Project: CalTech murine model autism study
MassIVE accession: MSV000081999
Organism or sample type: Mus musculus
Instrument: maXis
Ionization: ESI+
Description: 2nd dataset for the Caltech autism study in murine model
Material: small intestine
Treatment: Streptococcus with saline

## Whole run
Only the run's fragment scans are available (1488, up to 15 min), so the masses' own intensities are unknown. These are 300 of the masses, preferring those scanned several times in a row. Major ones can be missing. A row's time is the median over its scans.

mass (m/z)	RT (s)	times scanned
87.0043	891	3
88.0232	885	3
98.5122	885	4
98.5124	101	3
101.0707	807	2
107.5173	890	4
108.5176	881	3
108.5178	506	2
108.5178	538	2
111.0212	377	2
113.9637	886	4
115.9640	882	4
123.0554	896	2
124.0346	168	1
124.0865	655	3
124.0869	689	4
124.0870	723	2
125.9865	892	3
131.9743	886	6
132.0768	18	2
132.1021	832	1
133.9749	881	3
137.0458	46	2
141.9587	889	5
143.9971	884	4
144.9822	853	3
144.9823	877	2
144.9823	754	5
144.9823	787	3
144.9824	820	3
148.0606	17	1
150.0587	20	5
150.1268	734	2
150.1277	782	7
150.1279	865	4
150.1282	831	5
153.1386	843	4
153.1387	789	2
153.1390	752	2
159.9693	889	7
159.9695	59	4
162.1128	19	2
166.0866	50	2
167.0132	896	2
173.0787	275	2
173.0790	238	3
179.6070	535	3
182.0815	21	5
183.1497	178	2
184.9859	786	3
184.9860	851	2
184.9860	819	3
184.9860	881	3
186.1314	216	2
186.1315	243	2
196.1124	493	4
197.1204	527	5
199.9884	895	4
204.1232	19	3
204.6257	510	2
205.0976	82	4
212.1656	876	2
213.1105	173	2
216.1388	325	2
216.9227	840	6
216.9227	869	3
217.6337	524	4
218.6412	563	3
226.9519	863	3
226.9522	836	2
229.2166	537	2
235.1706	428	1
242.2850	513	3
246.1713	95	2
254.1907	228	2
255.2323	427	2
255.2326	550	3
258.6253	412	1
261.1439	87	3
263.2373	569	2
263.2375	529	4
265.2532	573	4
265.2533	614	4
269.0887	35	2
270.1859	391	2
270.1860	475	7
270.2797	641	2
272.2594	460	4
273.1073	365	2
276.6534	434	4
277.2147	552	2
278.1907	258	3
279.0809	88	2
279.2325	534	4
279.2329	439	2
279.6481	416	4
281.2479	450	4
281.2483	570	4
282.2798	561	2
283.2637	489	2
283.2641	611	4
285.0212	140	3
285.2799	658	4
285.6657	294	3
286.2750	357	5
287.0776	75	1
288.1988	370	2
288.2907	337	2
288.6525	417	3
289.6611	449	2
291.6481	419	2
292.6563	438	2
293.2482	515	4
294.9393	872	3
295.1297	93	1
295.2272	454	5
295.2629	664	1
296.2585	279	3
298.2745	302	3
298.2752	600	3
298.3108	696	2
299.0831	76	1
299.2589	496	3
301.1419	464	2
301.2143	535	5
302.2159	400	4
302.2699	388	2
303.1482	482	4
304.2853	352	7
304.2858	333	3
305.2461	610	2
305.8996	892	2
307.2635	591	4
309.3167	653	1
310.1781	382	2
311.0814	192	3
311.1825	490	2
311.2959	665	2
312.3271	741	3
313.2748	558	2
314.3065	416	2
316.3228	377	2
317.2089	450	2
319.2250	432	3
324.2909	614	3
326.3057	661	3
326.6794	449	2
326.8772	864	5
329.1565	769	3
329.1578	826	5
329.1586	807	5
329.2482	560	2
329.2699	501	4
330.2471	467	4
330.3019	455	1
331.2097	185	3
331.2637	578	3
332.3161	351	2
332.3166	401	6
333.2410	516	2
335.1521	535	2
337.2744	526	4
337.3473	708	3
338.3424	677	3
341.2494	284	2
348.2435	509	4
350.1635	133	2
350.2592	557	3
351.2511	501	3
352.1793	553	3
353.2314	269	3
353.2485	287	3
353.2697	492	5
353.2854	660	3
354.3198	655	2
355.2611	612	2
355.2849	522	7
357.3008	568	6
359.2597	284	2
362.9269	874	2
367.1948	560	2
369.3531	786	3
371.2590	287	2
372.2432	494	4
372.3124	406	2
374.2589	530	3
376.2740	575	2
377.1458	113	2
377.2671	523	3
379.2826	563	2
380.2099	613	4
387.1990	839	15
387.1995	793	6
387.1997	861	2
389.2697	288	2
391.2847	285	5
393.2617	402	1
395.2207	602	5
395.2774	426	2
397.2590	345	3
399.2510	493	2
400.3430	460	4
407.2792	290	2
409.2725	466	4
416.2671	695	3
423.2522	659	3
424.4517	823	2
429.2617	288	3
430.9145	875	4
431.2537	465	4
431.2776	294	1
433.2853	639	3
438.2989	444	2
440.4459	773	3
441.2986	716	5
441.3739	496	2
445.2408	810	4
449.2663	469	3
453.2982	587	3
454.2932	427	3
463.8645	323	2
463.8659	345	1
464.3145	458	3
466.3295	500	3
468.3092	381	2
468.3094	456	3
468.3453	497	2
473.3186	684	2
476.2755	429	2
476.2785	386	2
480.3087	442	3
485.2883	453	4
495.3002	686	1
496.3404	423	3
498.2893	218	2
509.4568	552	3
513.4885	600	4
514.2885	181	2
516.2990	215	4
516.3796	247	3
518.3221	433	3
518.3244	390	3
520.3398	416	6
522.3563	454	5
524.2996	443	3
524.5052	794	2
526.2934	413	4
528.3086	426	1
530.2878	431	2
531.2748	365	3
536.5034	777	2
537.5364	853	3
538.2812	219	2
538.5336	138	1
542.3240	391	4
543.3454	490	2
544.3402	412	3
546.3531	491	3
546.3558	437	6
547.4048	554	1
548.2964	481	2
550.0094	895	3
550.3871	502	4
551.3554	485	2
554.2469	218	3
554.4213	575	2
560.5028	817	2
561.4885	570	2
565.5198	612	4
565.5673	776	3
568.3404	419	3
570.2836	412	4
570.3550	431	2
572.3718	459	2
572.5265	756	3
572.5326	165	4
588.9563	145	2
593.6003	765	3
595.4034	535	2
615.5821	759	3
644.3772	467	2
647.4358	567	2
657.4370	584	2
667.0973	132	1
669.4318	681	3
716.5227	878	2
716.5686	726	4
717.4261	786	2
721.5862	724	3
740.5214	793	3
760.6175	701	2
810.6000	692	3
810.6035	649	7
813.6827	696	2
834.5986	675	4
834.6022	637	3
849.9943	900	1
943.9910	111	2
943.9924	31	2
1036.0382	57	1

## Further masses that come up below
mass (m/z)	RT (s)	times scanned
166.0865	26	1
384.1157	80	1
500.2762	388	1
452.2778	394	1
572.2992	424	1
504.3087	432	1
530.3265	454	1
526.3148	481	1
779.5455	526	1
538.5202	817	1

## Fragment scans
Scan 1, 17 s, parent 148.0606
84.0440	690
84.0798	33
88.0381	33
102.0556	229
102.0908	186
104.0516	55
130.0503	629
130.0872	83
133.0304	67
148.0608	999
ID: C5H9NO4, seen as [M+H]+; assigned to glutamic acid, NC(CCC(=O)O)C(=O)O. (p = 0.93). Class: Carboxylic acids and derivatives.
Ranked candidates for C5H9NO4 [M+H]+: 93% glutamic acid, NC(CCC(=O)O)C(=O)O | 7% something else
Assigned peaks: 84.0440 C4H6NO+ | 102.0556 C4H8NO2+ | 130.0503 C5H8NO3+ | 148.0608 precursor

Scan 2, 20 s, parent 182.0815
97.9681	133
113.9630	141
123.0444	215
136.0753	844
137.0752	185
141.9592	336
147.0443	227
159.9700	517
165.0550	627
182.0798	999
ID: C9H11NO3, seen as [M+H]+; assigned to Tyrosine, NC(Cc1ccc(O)cc1)C(=O)O. (p = 0.91). Class: Carboxylic acids and derivatives.
Ranked candidates for C9H11NO3 [M+H]+: 91% Tyrosine, NC(Cc1ccc(O)cc1)C(=O)O | 9% something else
Assigned peaks: 123.0444 C7H7O2+ | 136.0753 C8H10NO+ tyrosine immonium | 147.0443 C9H7O2+ | 165.0550 C9H9O3+ | 182.0798 precursor

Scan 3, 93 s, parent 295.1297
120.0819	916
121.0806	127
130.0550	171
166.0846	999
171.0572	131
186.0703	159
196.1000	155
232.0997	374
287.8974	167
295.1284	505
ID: [M+H]+ of C14H18N2O5; best candidate, uncertain: Glutamylphenylalanine, NC(CCC(=O)NC(Cc1ccccc1)C(=O)O)C(=O)O.

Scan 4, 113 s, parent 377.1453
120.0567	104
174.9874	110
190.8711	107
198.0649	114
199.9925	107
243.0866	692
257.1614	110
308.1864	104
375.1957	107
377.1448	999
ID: [M+H]+ of C17H20N4O6; best candidate, uncertain: Riboflavin, Cc1cc2nc3c(=O)[nH]c(=O)nc-3n(CC(O)C(O)C(O)CO)c2cc1C.

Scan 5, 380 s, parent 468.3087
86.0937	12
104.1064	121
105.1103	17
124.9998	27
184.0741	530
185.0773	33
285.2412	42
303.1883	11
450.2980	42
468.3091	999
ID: Lipid: LPC 14:0 (C22H46NO7P, [M+H]+).
Assigned peaks: 104.1064 C5H14NO+ | 124.9998 C2H6O4P+ | 184.0741 C5H15NO4P+ | 450.2980 C22H45NO6P+ | 468.3091 precursor

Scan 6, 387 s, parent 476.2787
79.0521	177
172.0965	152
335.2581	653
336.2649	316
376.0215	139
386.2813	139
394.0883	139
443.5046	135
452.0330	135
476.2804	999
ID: LPE 18:3, C23H42NO7P, [M+H]+; lysophosphatidylethanolamine by its class-specific fragments.
Assigned peaks: 172.0965 C8H14NO3+ | 335.2581 C21H35O3+ | 336.2649 C21H36O3+• | 386.2813 C21H41NO3P+ | 476.2804 precursor

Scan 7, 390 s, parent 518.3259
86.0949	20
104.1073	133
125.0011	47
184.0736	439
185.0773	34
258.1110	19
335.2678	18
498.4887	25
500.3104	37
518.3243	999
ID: [M+H]+ of LPC 18:3, C26H48NO7P (rule-based lipid annotation). Double-bond position and branching are not determined.
Assigned peaks: 104.1073 C5H14NO+ | 184.0736 C5H15NO4P+ | 258.1110 C8H21NO6P+ | 518.3243 precursor

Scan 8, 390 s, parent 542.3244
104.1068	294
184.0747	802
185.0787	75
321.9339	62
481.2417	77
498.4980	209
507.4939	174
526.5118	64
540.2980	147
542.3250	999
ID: Fragments are those of a lysophosphatidylcholine. Mass fits LPC 20:5, C28H48NO7P, as [M+H]+. The chain is known only by its carbons and double bonds.
Assigned peaks: 104.1068 C5H14NO+ | 542.3250 precursor

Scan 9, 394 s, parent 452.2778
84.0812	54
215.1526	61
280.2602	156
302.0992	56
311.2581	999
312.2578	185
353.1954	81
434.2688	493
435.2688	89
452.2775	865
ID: Level 3: LPE 16:1 | C21H42NO7P | [M+H]+.
Assigned peaks: 84.0812 C5H10N+ | 311.2581 C19H35O3+ | 434.2688 C21H41NO6P+ | 452.2775 precursor

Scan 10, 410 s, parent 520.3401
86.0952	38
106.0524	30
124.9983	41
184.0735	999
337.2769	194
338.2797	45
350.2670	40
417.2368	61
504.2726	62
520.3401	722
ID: Level 3: LPC 18:2 | C26H50NO7P | [M+H]+.
Assigned peaks: 184.0735 C5H15NO4P+ | 337.2769 C24H35N+• | 520.3401 precursor

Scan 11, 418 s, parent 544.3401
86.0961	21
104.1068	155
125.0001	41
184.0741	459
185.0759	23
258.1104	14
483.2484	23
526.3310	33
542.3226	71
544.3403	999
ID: Level 3: LPC 20:4 | C28H50NO7P | [M+H]+. Double-bond position and branching are not determined.
Assigned peaks: 86.0961 C5H12N+ | 104.1068 C5H14NO+ | 125.0001 C2H6O4P+ | 184.0741 C5H15NO4P+ | 526.3310 C28H49NO6P+ | 544.3403 precursor

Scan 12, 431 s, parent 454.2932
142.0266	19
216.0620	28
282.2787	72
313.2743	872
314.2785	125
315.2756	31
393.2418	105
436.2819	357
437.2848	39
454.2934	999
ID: Lipid: LPE 16:0 (C21H44NO7P, [M+H]+).
Assigned peaks: 282.2787 C18H36NO+ | 313.2743 C19H37O3+ | 393.2418 C19H38O6P+ | 436.2819 C21H43NO6P+ | 454.2934 precursor

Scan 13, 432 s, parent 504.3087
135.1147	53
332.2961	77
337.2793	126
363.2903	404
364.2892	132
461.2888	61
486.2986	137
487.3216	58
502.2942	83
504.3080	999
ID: Probably LPE 20:3, C25H46NO7P, as [M+H]+. (p = 0.74).
Assigned peaks: 332.2961 C22H38NO+ | 363.2903 C23H39O3+ | 486.2986 C25H45NO6P+ | 504.3080 precursor

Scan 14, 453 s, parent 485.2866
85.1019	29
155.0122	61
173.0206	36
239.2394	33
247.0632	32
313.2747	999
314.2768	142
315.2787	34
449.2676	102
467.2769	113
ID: Level 3: C22H45O9P | [M+H]+ | LPG 16:0 or isomer. Branching and the place of the chain on the backbone are not determined. Compound class: lysophosphatidylglycerol.
Assigned peaks: 173.0206 C3H10O6P+ | 313.2747 C19H37O3+ | 449.2676 C22H42O7P+

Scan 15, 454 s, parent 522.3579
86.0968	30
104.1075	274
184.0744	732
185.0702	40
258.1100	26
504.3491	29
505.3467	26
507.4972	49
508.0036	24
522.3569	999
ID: lysophosphatidylcholine; LPC 18:1; C26H52NO7P; [M+H]+.
Assigned peaks: 86.0968 C5H12N+ | 104.1075 C5H14NO+ | 184.0744 C5H15NO4P+ | 522.3569 precursor

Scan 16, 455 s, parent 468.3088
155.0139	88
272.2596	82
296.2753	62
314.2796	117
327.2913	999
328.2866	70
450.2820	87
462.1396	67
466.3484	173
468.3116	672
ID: lysophosphatidylethanolamine; LPE 17:0; C22H46NO7P; [M+H]+.
Assigned peaks: 272.2596 C16H34NO2+ | 468.3116 precursor

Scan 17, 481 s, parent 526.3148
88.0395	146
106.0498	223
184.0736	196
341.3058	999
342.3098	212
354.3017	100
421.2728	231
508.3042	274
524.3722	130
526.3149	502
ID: Lipid LPS 18:0 (C24H48NO9P, [M+H]+); chains and positions are not fixed. (p = 0.95).
Assigned peaks: 88.0395 C3H6NO2+ | 106.0498 C3H8NO3+ | 184.0736 C5H15NO4P+ | 341.3058 C21H41O3+ | 354.3017 C21H40NO3+ | 421.2728 C21H42O6P+ | 508.3042 C24H47NO8P+ | 526.3149 precursor

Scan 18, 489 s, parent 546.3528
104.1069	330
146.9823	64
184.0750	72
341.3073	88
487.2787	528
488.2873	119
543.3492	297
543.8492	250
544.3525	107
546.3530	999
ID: Probably LPC 18:0, C26H54NO7P, as [M+Na]+. (p = 0.85).
Assigned peaks: 104.1069 C5H14NO+ | 146.9823 C2H5NaO4P+ | 184.0750 C12H10NO+ | 341.3073 C24H39N+• | 487.2787 C23H45NaO7P+ | 546.3530 precursor

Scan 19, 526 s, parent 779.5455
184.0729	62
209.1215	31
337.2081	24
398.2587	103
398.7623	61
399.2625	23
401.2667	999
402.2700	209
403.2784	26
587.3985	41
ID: Tentatively the lipid MG 20:4 (C23H38O4, [2M+Na]+). Another ion of the same compound would help confirm this. (p = 0.65).
Assigned peaks: 401.2667 C23H38NaO4+

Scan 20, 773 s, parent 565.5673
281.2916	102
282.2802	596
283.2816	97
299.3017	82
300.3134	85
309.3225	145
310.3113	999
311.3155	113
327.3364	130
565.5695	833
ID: Likely N-[2-(hexadecanoylamino)ethyl]octadecanamide, CCCCCCCCCCCCCCCCCC(=O)NCCNC(=O)CCCCCCCCCCCCCCC or a close isomer (C36H72N2O2, [M+H]+). (p = 0.74). Class: Fatty Acyls. This scan alone may not settle the call.
Assigned peaks: 282.2802 C18H36NO+ | 310.3113 C20H40NO+ | 327.3364 C20H43N2O+ | 565.5695 precursor

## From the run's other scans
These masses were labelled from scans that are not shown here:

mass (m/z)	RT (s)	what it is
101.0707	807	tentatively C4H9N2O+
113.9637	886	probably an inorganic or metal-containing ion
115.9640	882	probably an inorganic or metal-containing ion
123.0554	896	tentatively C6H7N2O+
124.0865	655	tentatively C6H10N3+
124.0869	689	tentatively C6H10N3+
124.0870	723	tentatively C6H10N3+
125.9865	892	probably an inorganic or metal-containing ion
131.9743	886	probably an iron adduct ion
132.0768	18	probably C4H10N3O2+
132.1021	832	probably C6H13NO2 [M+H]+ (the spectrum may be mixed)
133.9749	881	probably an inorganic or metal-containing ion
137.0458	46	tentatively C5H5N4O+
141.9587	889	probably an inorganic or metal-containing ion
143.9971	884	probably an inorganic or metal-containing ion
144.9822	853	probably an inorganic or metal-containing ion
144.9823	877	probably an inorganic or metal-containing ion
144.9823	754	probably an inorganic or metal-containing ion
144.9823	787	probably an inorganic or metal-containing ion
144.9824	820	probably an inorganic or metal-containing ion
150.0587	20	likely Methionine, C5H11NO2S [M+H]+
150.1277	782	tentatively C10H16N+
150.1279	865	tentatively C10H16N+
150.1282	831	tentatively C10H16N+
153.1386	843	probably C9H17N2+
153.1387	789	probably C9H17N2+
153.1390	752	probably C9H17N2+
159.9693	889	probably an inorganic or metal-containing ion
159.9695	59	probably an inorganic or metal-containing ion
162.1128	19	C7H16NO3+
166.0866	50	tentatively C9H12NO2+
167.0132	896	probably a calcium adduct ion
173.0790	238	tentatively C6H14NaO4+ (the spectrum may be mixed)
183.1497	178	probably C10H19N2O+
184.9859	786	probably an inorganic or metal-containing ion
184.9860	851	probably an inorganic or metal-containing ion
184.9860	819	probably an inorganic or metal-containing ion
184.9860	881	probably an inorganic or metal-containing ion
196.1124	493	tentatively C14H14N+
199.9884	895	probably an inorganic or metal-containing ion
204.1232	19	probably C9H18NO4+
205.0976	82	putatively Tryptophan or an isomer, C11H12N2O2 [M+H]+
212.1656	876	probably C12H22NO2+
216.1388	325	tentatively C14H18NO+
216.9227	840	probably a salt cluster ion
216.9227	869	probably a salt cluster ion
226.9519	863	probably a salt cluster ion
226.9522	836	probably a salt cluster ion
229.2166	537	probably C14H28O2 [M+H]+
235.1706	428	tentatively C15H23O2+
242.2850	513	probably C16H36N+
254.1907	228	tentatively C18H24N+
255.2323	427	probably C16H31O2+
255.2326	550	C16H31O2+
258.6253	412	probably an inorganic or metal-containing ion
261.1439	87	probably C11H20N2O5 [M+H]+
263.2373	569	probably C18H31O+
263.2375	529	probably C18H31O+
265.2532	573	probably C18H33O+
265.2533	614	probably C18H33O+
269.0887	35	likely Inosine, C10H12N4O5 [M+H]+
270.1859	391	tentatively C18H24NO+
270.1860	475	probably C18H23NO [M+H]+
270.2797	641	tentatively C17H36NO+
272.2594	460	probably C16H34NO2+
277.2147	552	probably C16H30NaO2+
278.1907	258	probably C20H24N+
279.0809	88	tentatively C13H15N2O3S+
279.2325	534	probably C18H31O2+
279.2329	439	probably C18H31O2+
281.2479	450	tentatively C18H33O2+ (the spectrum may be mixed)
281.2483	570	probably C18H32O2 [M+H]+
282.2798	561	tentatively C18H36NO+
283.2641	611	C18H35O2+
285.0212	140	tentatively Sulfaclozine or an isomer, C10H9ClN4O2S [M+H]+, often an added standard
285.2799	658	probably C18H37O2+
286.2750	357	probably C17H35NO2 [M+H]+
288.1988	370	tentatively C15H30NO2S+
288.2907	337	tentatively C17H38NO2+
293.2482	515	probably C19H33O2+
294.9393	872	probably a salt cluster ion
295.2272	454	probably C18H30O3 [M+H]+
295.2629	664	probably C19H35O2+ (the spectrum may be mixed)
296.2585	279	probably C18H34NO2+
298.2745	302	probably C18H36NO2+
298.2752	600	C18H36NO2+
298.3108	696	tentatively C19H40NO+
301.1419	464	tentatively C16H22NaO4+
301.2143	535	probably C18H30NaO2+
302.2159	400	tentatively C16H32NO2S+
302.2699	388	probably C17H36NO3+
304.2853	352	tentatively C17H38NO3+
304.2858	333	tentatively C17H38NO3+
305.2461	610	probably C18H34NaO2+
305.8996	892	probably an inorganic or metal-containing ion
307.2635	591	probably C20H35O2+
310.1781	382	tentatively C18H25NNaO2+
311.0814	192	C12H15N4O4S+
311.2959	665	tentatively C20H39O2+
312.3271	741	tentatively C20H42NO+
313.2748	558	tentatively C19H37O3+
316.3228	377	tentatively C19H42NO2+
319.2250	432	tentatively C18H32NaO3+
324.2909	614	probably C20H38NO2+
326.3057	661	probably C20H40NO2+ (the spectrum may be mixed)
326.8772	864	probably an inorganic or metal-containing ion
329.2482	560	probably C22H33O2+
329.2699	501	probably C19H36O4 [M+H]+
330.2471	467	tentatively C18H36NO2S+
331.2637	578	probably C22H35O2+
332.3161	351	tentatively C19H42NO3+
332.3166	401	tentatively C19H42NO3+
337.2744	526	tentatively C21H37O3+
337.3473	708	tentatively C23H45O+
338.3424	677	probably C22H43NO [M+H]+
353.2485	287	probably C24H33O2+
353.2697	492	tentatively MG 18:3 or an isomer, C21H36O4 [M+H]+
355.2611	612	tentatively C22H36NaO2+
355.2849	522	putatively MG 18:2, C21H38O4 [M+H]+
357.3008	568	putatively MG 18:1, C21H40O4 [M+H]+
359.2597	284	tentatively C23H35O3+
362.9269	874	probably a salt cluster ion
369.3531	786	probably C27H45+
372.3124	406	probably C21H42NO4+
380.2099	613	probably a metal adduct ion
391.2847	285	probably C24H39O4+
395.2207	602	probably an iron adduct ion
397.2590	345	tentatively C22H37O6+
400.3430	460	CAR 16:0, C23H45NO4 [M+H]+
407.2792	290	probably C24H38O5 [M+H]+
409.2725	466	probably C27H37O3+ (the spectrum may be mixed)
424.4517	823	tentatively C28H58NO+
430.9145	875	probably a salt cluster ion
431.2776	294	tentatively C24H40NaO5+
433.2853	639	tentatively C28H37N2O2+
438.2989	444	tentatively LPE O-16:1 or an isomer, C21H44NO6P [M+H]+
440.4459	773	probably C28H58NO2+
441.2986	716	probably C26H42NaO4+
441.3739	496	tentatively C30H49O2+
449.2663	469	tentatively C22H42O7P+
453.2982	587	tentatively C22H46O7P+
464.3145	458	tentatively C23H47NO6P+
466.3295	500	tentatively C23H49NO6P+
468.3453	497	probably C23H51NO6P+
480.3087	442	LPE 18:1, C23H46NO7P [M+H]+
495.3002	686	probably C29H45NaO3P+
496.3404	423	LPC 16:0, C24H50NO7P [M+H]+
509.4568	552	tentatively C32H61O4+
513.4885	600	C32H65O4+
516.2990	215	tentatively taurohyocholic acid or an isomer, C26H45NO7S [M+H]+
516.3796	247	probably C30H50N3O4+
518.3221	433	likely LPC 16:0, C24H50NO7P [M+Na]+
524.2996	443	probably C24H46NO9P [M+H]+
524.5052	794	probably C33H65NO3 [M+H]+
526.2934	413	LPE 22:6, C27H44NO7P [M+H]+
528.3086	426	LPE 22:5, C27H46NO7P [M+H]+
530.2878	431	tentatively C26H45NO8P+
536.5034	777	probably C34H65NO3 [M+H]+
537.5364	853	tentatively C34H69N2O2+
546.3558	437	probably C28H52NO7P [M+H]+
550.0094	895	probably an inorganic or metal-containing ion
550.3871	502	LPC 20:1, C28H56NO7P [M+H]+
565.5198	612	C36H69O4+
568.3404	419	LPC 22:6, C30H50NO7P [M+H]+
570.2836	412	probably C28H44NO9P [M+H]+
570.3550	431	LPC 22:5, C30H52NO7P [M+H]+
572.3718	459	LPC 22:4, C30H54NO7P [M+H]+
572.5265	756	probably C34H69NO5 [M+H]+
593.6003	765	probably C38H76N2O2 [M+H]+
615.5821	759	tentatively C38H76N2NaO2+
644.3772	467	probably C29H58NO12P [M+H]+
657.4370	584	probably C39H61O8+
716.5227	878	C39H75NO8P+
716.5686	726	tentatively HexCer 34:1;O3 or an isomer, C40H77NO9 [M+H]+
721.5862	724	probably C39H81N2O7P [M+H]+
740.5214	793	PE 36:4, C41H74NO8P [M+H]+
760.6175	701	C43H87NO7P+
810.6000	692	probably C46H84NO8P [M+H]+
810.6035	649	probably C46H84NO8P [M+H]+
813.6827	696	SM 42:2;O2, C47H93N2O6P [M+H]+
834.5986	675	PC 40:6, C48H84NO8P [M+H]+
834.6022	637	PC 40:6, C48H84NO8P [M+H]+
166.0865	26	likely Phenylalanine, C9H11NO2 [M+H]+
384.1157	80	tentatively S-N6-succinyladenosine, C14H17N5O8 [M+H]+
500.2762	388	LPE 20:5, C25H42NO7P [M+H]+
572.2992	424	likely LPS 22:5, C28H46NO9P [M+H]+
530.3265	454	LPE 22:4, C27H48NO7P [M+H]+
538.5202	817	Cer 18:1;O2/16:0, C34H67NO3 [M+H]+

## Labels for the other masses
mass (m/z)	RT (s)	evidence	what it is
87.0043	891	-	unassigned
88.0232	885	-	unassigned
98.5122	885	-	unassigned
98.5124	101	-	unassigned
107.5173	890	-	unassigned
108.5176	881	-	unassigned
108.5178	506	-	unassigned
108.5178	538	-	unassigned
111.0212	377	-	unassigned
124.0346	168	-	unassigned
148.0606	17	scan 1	glutamic acid, C5H9NO4 [M+H]+
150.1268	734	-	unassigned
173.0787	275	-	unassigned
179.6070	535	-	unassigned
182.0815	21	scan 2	Tyrosine, C9H11NO3 [M+H]+
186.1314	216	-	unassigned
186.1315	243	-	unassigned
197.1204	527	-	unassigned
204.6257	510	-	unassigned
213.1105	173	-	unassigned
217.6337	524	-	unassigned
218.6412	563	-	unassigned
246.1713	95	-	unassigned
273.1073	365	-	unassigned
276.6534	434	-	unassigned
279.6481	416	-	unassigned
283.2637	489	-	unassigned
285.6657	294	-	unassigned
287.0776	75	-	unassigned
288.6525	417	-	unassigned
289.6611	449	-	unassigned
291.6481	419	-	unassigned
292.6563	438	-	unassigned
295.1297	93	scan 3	tentatively Glutamylphenylalanine, C14H18N2O5 [M+H]+
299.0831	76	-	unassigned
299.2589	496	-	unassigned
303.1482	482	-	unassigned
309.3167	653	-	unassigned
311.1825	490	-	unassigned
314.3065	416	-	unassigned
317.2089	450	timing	probably [M+Na]+ of the molecule that gives 295.2272 (C18H30O3)
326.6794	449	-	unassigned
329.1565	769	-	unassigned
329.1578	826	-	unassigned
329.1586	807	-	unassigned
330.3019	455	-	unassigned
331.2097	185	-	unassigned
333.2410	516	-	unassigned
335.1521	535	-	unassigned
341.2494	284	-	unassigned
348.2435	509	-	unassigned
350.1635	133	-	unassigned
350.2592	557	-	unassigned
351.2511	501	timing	probably [M+Na]+ of the molecule that gives 329.2699 (C19H36O4)
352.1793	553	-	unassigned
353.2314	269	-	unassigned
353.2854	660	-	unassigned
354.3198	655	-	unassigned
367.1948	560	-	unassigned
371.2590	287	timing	probably [M+H-2H2O]+ of the molecule that gives 407.2792 (C24H38O5)
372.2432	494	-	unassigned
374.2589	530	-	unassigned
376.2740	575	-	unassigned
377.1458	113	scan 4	tentatively Riboflavin, C17H20N4O6 [M+H]+
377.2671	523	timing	probably [M+Na]+ of the molecule that gives 355.2849 (putatively MG 18:2)
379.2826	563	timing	probably [M+Na]+ of the molecule that gives 357.3008 (putatively MG 18:1)
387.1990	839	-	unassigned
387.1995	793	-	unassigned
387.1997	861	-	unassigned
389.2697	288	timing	probably [M+H-H2O]+ of the molecule that gives 407.2792 (C24H38O5)
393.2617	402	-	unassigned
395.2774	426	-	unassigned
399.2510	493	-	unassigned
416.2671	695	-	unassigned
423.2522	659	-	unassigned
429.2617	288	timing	probably [M+Na]+ of the molecule that gives 407.2792 (C24H38O5)
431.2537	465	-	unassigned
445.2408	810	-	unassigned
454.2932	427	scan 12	LPE 16:0, C21H44NO7P [M+H]+
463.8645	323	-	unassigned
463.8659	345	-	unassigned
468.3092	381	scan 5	LPC 14:0, C22H46NO7P [M+H]+
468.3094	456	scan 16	LPE 17:0, C22H46NO7P [M+H]+
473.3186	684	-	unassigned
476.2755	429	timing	probably [M+Na]+ of the molecule that gives 454.2932 (LPE 16:0)
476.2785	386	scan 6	LPE 18:3, C23H42NO7P [M+H]+
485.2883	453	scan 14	tentatively LPG 16:0 or an isomer, C22H45O9P [M+H]+
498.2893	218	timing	probably [M+H-H2O]+ of the molecule that gives 516.2990 (tentatively taurohyocholic acid or an isomer)
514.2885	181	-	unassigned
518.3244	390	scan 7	LPC 18:3, C26H48NO7P [M+H]+
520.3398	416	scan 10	LPC 18:2, C26H50NO7P [M+H]+
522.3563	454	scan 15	LPC 18:1, C26H52NO7P [M+H]+
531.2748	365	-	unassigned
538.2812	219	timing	probably [M+Na]+ of the molecule that gives 516.2990 (tentatively taurohyocholic acid or an isomer)
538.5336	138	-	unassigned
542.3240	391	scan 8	LPC 20:5, C28H48NO7P [M+H]+
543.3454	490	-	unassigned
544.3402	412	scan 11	LPC 20:4, C28H50NO7P [M+H]+
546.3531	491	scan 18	likely LPC 18:0, C26H54NO7P [M+Na]+
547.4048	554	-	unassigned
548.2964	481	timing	probably [M+Na]+ of the molecule that gives 526.3148 (LPS 18:0)
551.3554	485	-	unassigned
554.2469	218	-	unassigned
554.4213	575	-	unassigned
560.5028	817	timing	probably [M+Na]+ of the molecule that gives 538.5202 (Cer 18:1;O2/16:0)
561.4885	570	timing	probably [2M+H]+ of the molecule that gives 281.2483 (C18H32O2)
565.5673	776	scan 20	likely N-[2-(hexadecanoylamino)ethyl]octadecanamide or an isomer, C36H72N2O2 [M+H]+, usually a lab contaminant
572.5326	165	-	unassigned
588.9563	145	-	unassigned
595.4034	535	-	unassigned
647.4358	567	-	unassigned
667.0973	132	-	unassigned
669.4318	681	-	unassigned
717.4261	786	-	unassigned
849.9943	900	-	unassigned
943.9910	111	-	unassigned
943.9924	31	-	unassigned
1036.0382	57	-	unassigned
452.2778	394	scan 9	LPE 16:1, C21H42NO7P [M+H]+
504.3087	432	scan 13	likely LPE 20:3, C25H46NO7P [M+H]+
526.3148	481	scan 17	LPS 18:0, C24H48NO9P [M+H]+
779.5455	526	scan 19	tentatively MG 20:4, C23H38O4 [2M+Na]+

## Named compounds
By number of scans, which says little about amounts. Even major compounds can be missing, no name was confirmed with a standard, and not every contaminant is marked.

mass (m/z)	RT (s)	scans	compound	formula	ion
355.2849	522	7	putatively MG 18:2	C21H38O4	[M+H]+
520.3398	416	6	LPC 18:2	C26H50NO7P	[M+H]+
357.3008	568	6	putatively MG 18:1	C21H40O4	[M+H]+
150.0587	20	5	likely Methionine	C5H11NO2S	[M+H]+
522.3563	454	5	LPC 18:1	C26H52NO7P	[M+H]+
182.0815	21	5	Tyrosine	C9H11NO3	[M+H]+
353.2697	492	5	tentatively MG 18:3 or an isomer	C21H36O4	[M+H]+
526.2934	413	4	LPE 22:6	C27H44NO7P	[M+H]+
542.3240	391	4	LPC 20:5	C28H48NO7P	[M+H]+
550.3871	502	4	LPC 20:1	C28H56NO7P	[M+H]+
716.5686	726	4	tentatively HexCer 34:1;O3 or an isomer	C40H77NO9	[M+H]+
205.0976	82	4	putatively Tryptophan or an isomer	C11H12N2O2	[M+H]+
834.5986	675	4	PC 40:6	C48H84NO8P	[M+H]+
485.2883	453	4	tentatively LPG 16:0 or an isomer	C22H45O9P	[M+H]+
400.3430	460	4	CAR 16:0	C23H45NO4	[M+H]+
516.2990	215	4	tentatively taurohyocholic acid or an isomer	C26H45NO7S	[M+H]+
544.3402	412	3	LPC 20:4	C28H50NO7P	[M+H]+
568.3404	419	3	LPC 22:6	C30H50NO7P	[M+H]+
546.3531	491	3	likely LPC 18:0	C26H54NO7P	[M+Na]+
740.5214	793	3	PE 36:4	C41H74NO8P	[M+H]+
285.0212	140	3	tentatively Sulfaclozine or an isomer, often an added standard	C10H9ClN4O2S	[M+H]+
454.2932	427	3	LPE 16:0	C21H44NO7P	[M+H]+
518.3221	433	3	likely LPC 16:0	C24H50NO7P	[M+Na]+
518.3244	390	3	LPC 18:3	C26H48NO7P	[M+H]+
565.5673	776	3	likely N-[2-(hexadecanoylamino)ethyl]octadecanamide or an isomer, usually a lab contaminant	C36H72N2O2	[M+H]+
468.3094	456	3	LPE 17:0	C22H46NO7P	[M+H]+
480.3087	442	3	LPE 18:1	C23H46NO7P	[M+H]+
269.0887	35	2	likely Inosine	C10H12N4O5	[M+H]+
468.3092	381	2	LPC 14:0	C22H46NO7P	[M+H]+
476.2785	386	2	LPE 18:3	C23H42NO7P	[M+H]+
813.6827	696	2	SM 42:2;O2	C47H93N2O6P	[M+H]+
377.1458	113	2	tentatively Riboflavin	C17H20N4O6	[M+H]+
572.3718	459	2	LPC 22:4	C30H54NO7P	[M+H]+
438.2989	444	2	tentatively LPE O-16:1 or an isomer	C21H44NO6P	[M+H]+
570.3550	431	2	LPC 22:5	C30H52NO7P	[M+H]+
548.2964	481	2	LPS 18:0	C24H48NO9P	probably [M+Na]+
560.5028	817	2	Cer 18:1;O2/16:0	C34H67NO3	probably [M+Na]+
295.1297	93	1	tentatively Glutamylphenylalanine	C14H18N2O5	[M+H]+
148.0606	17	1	glutamic acid	C5H9NO4	[M+H]+
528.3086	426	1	LPE 22:5	C27H46NO7P	[M+H]+
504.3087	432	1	likely LPE 20:3	C25H46NO7P	[M+H]+
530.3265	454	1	LPE 22:4	C27H48NO7P	[M+H]+
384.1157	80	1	tentatively S-N6-succinyladenosine	C14H17N5O8	[M+H]+
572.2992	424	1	likely LPS 22:5	C28H46NO9P	[M+H]+
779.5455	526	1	tentatively MG 20:4	C23H38O4	[2M+Na]+
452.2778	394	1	LPE 16:1	C21H42NO7P	[M+H]+
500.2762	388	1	LPE 20:5	C25H42NO7P	[M+H]+
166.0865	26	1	likely Phenylalanine	C9H11NO2	[M+H]+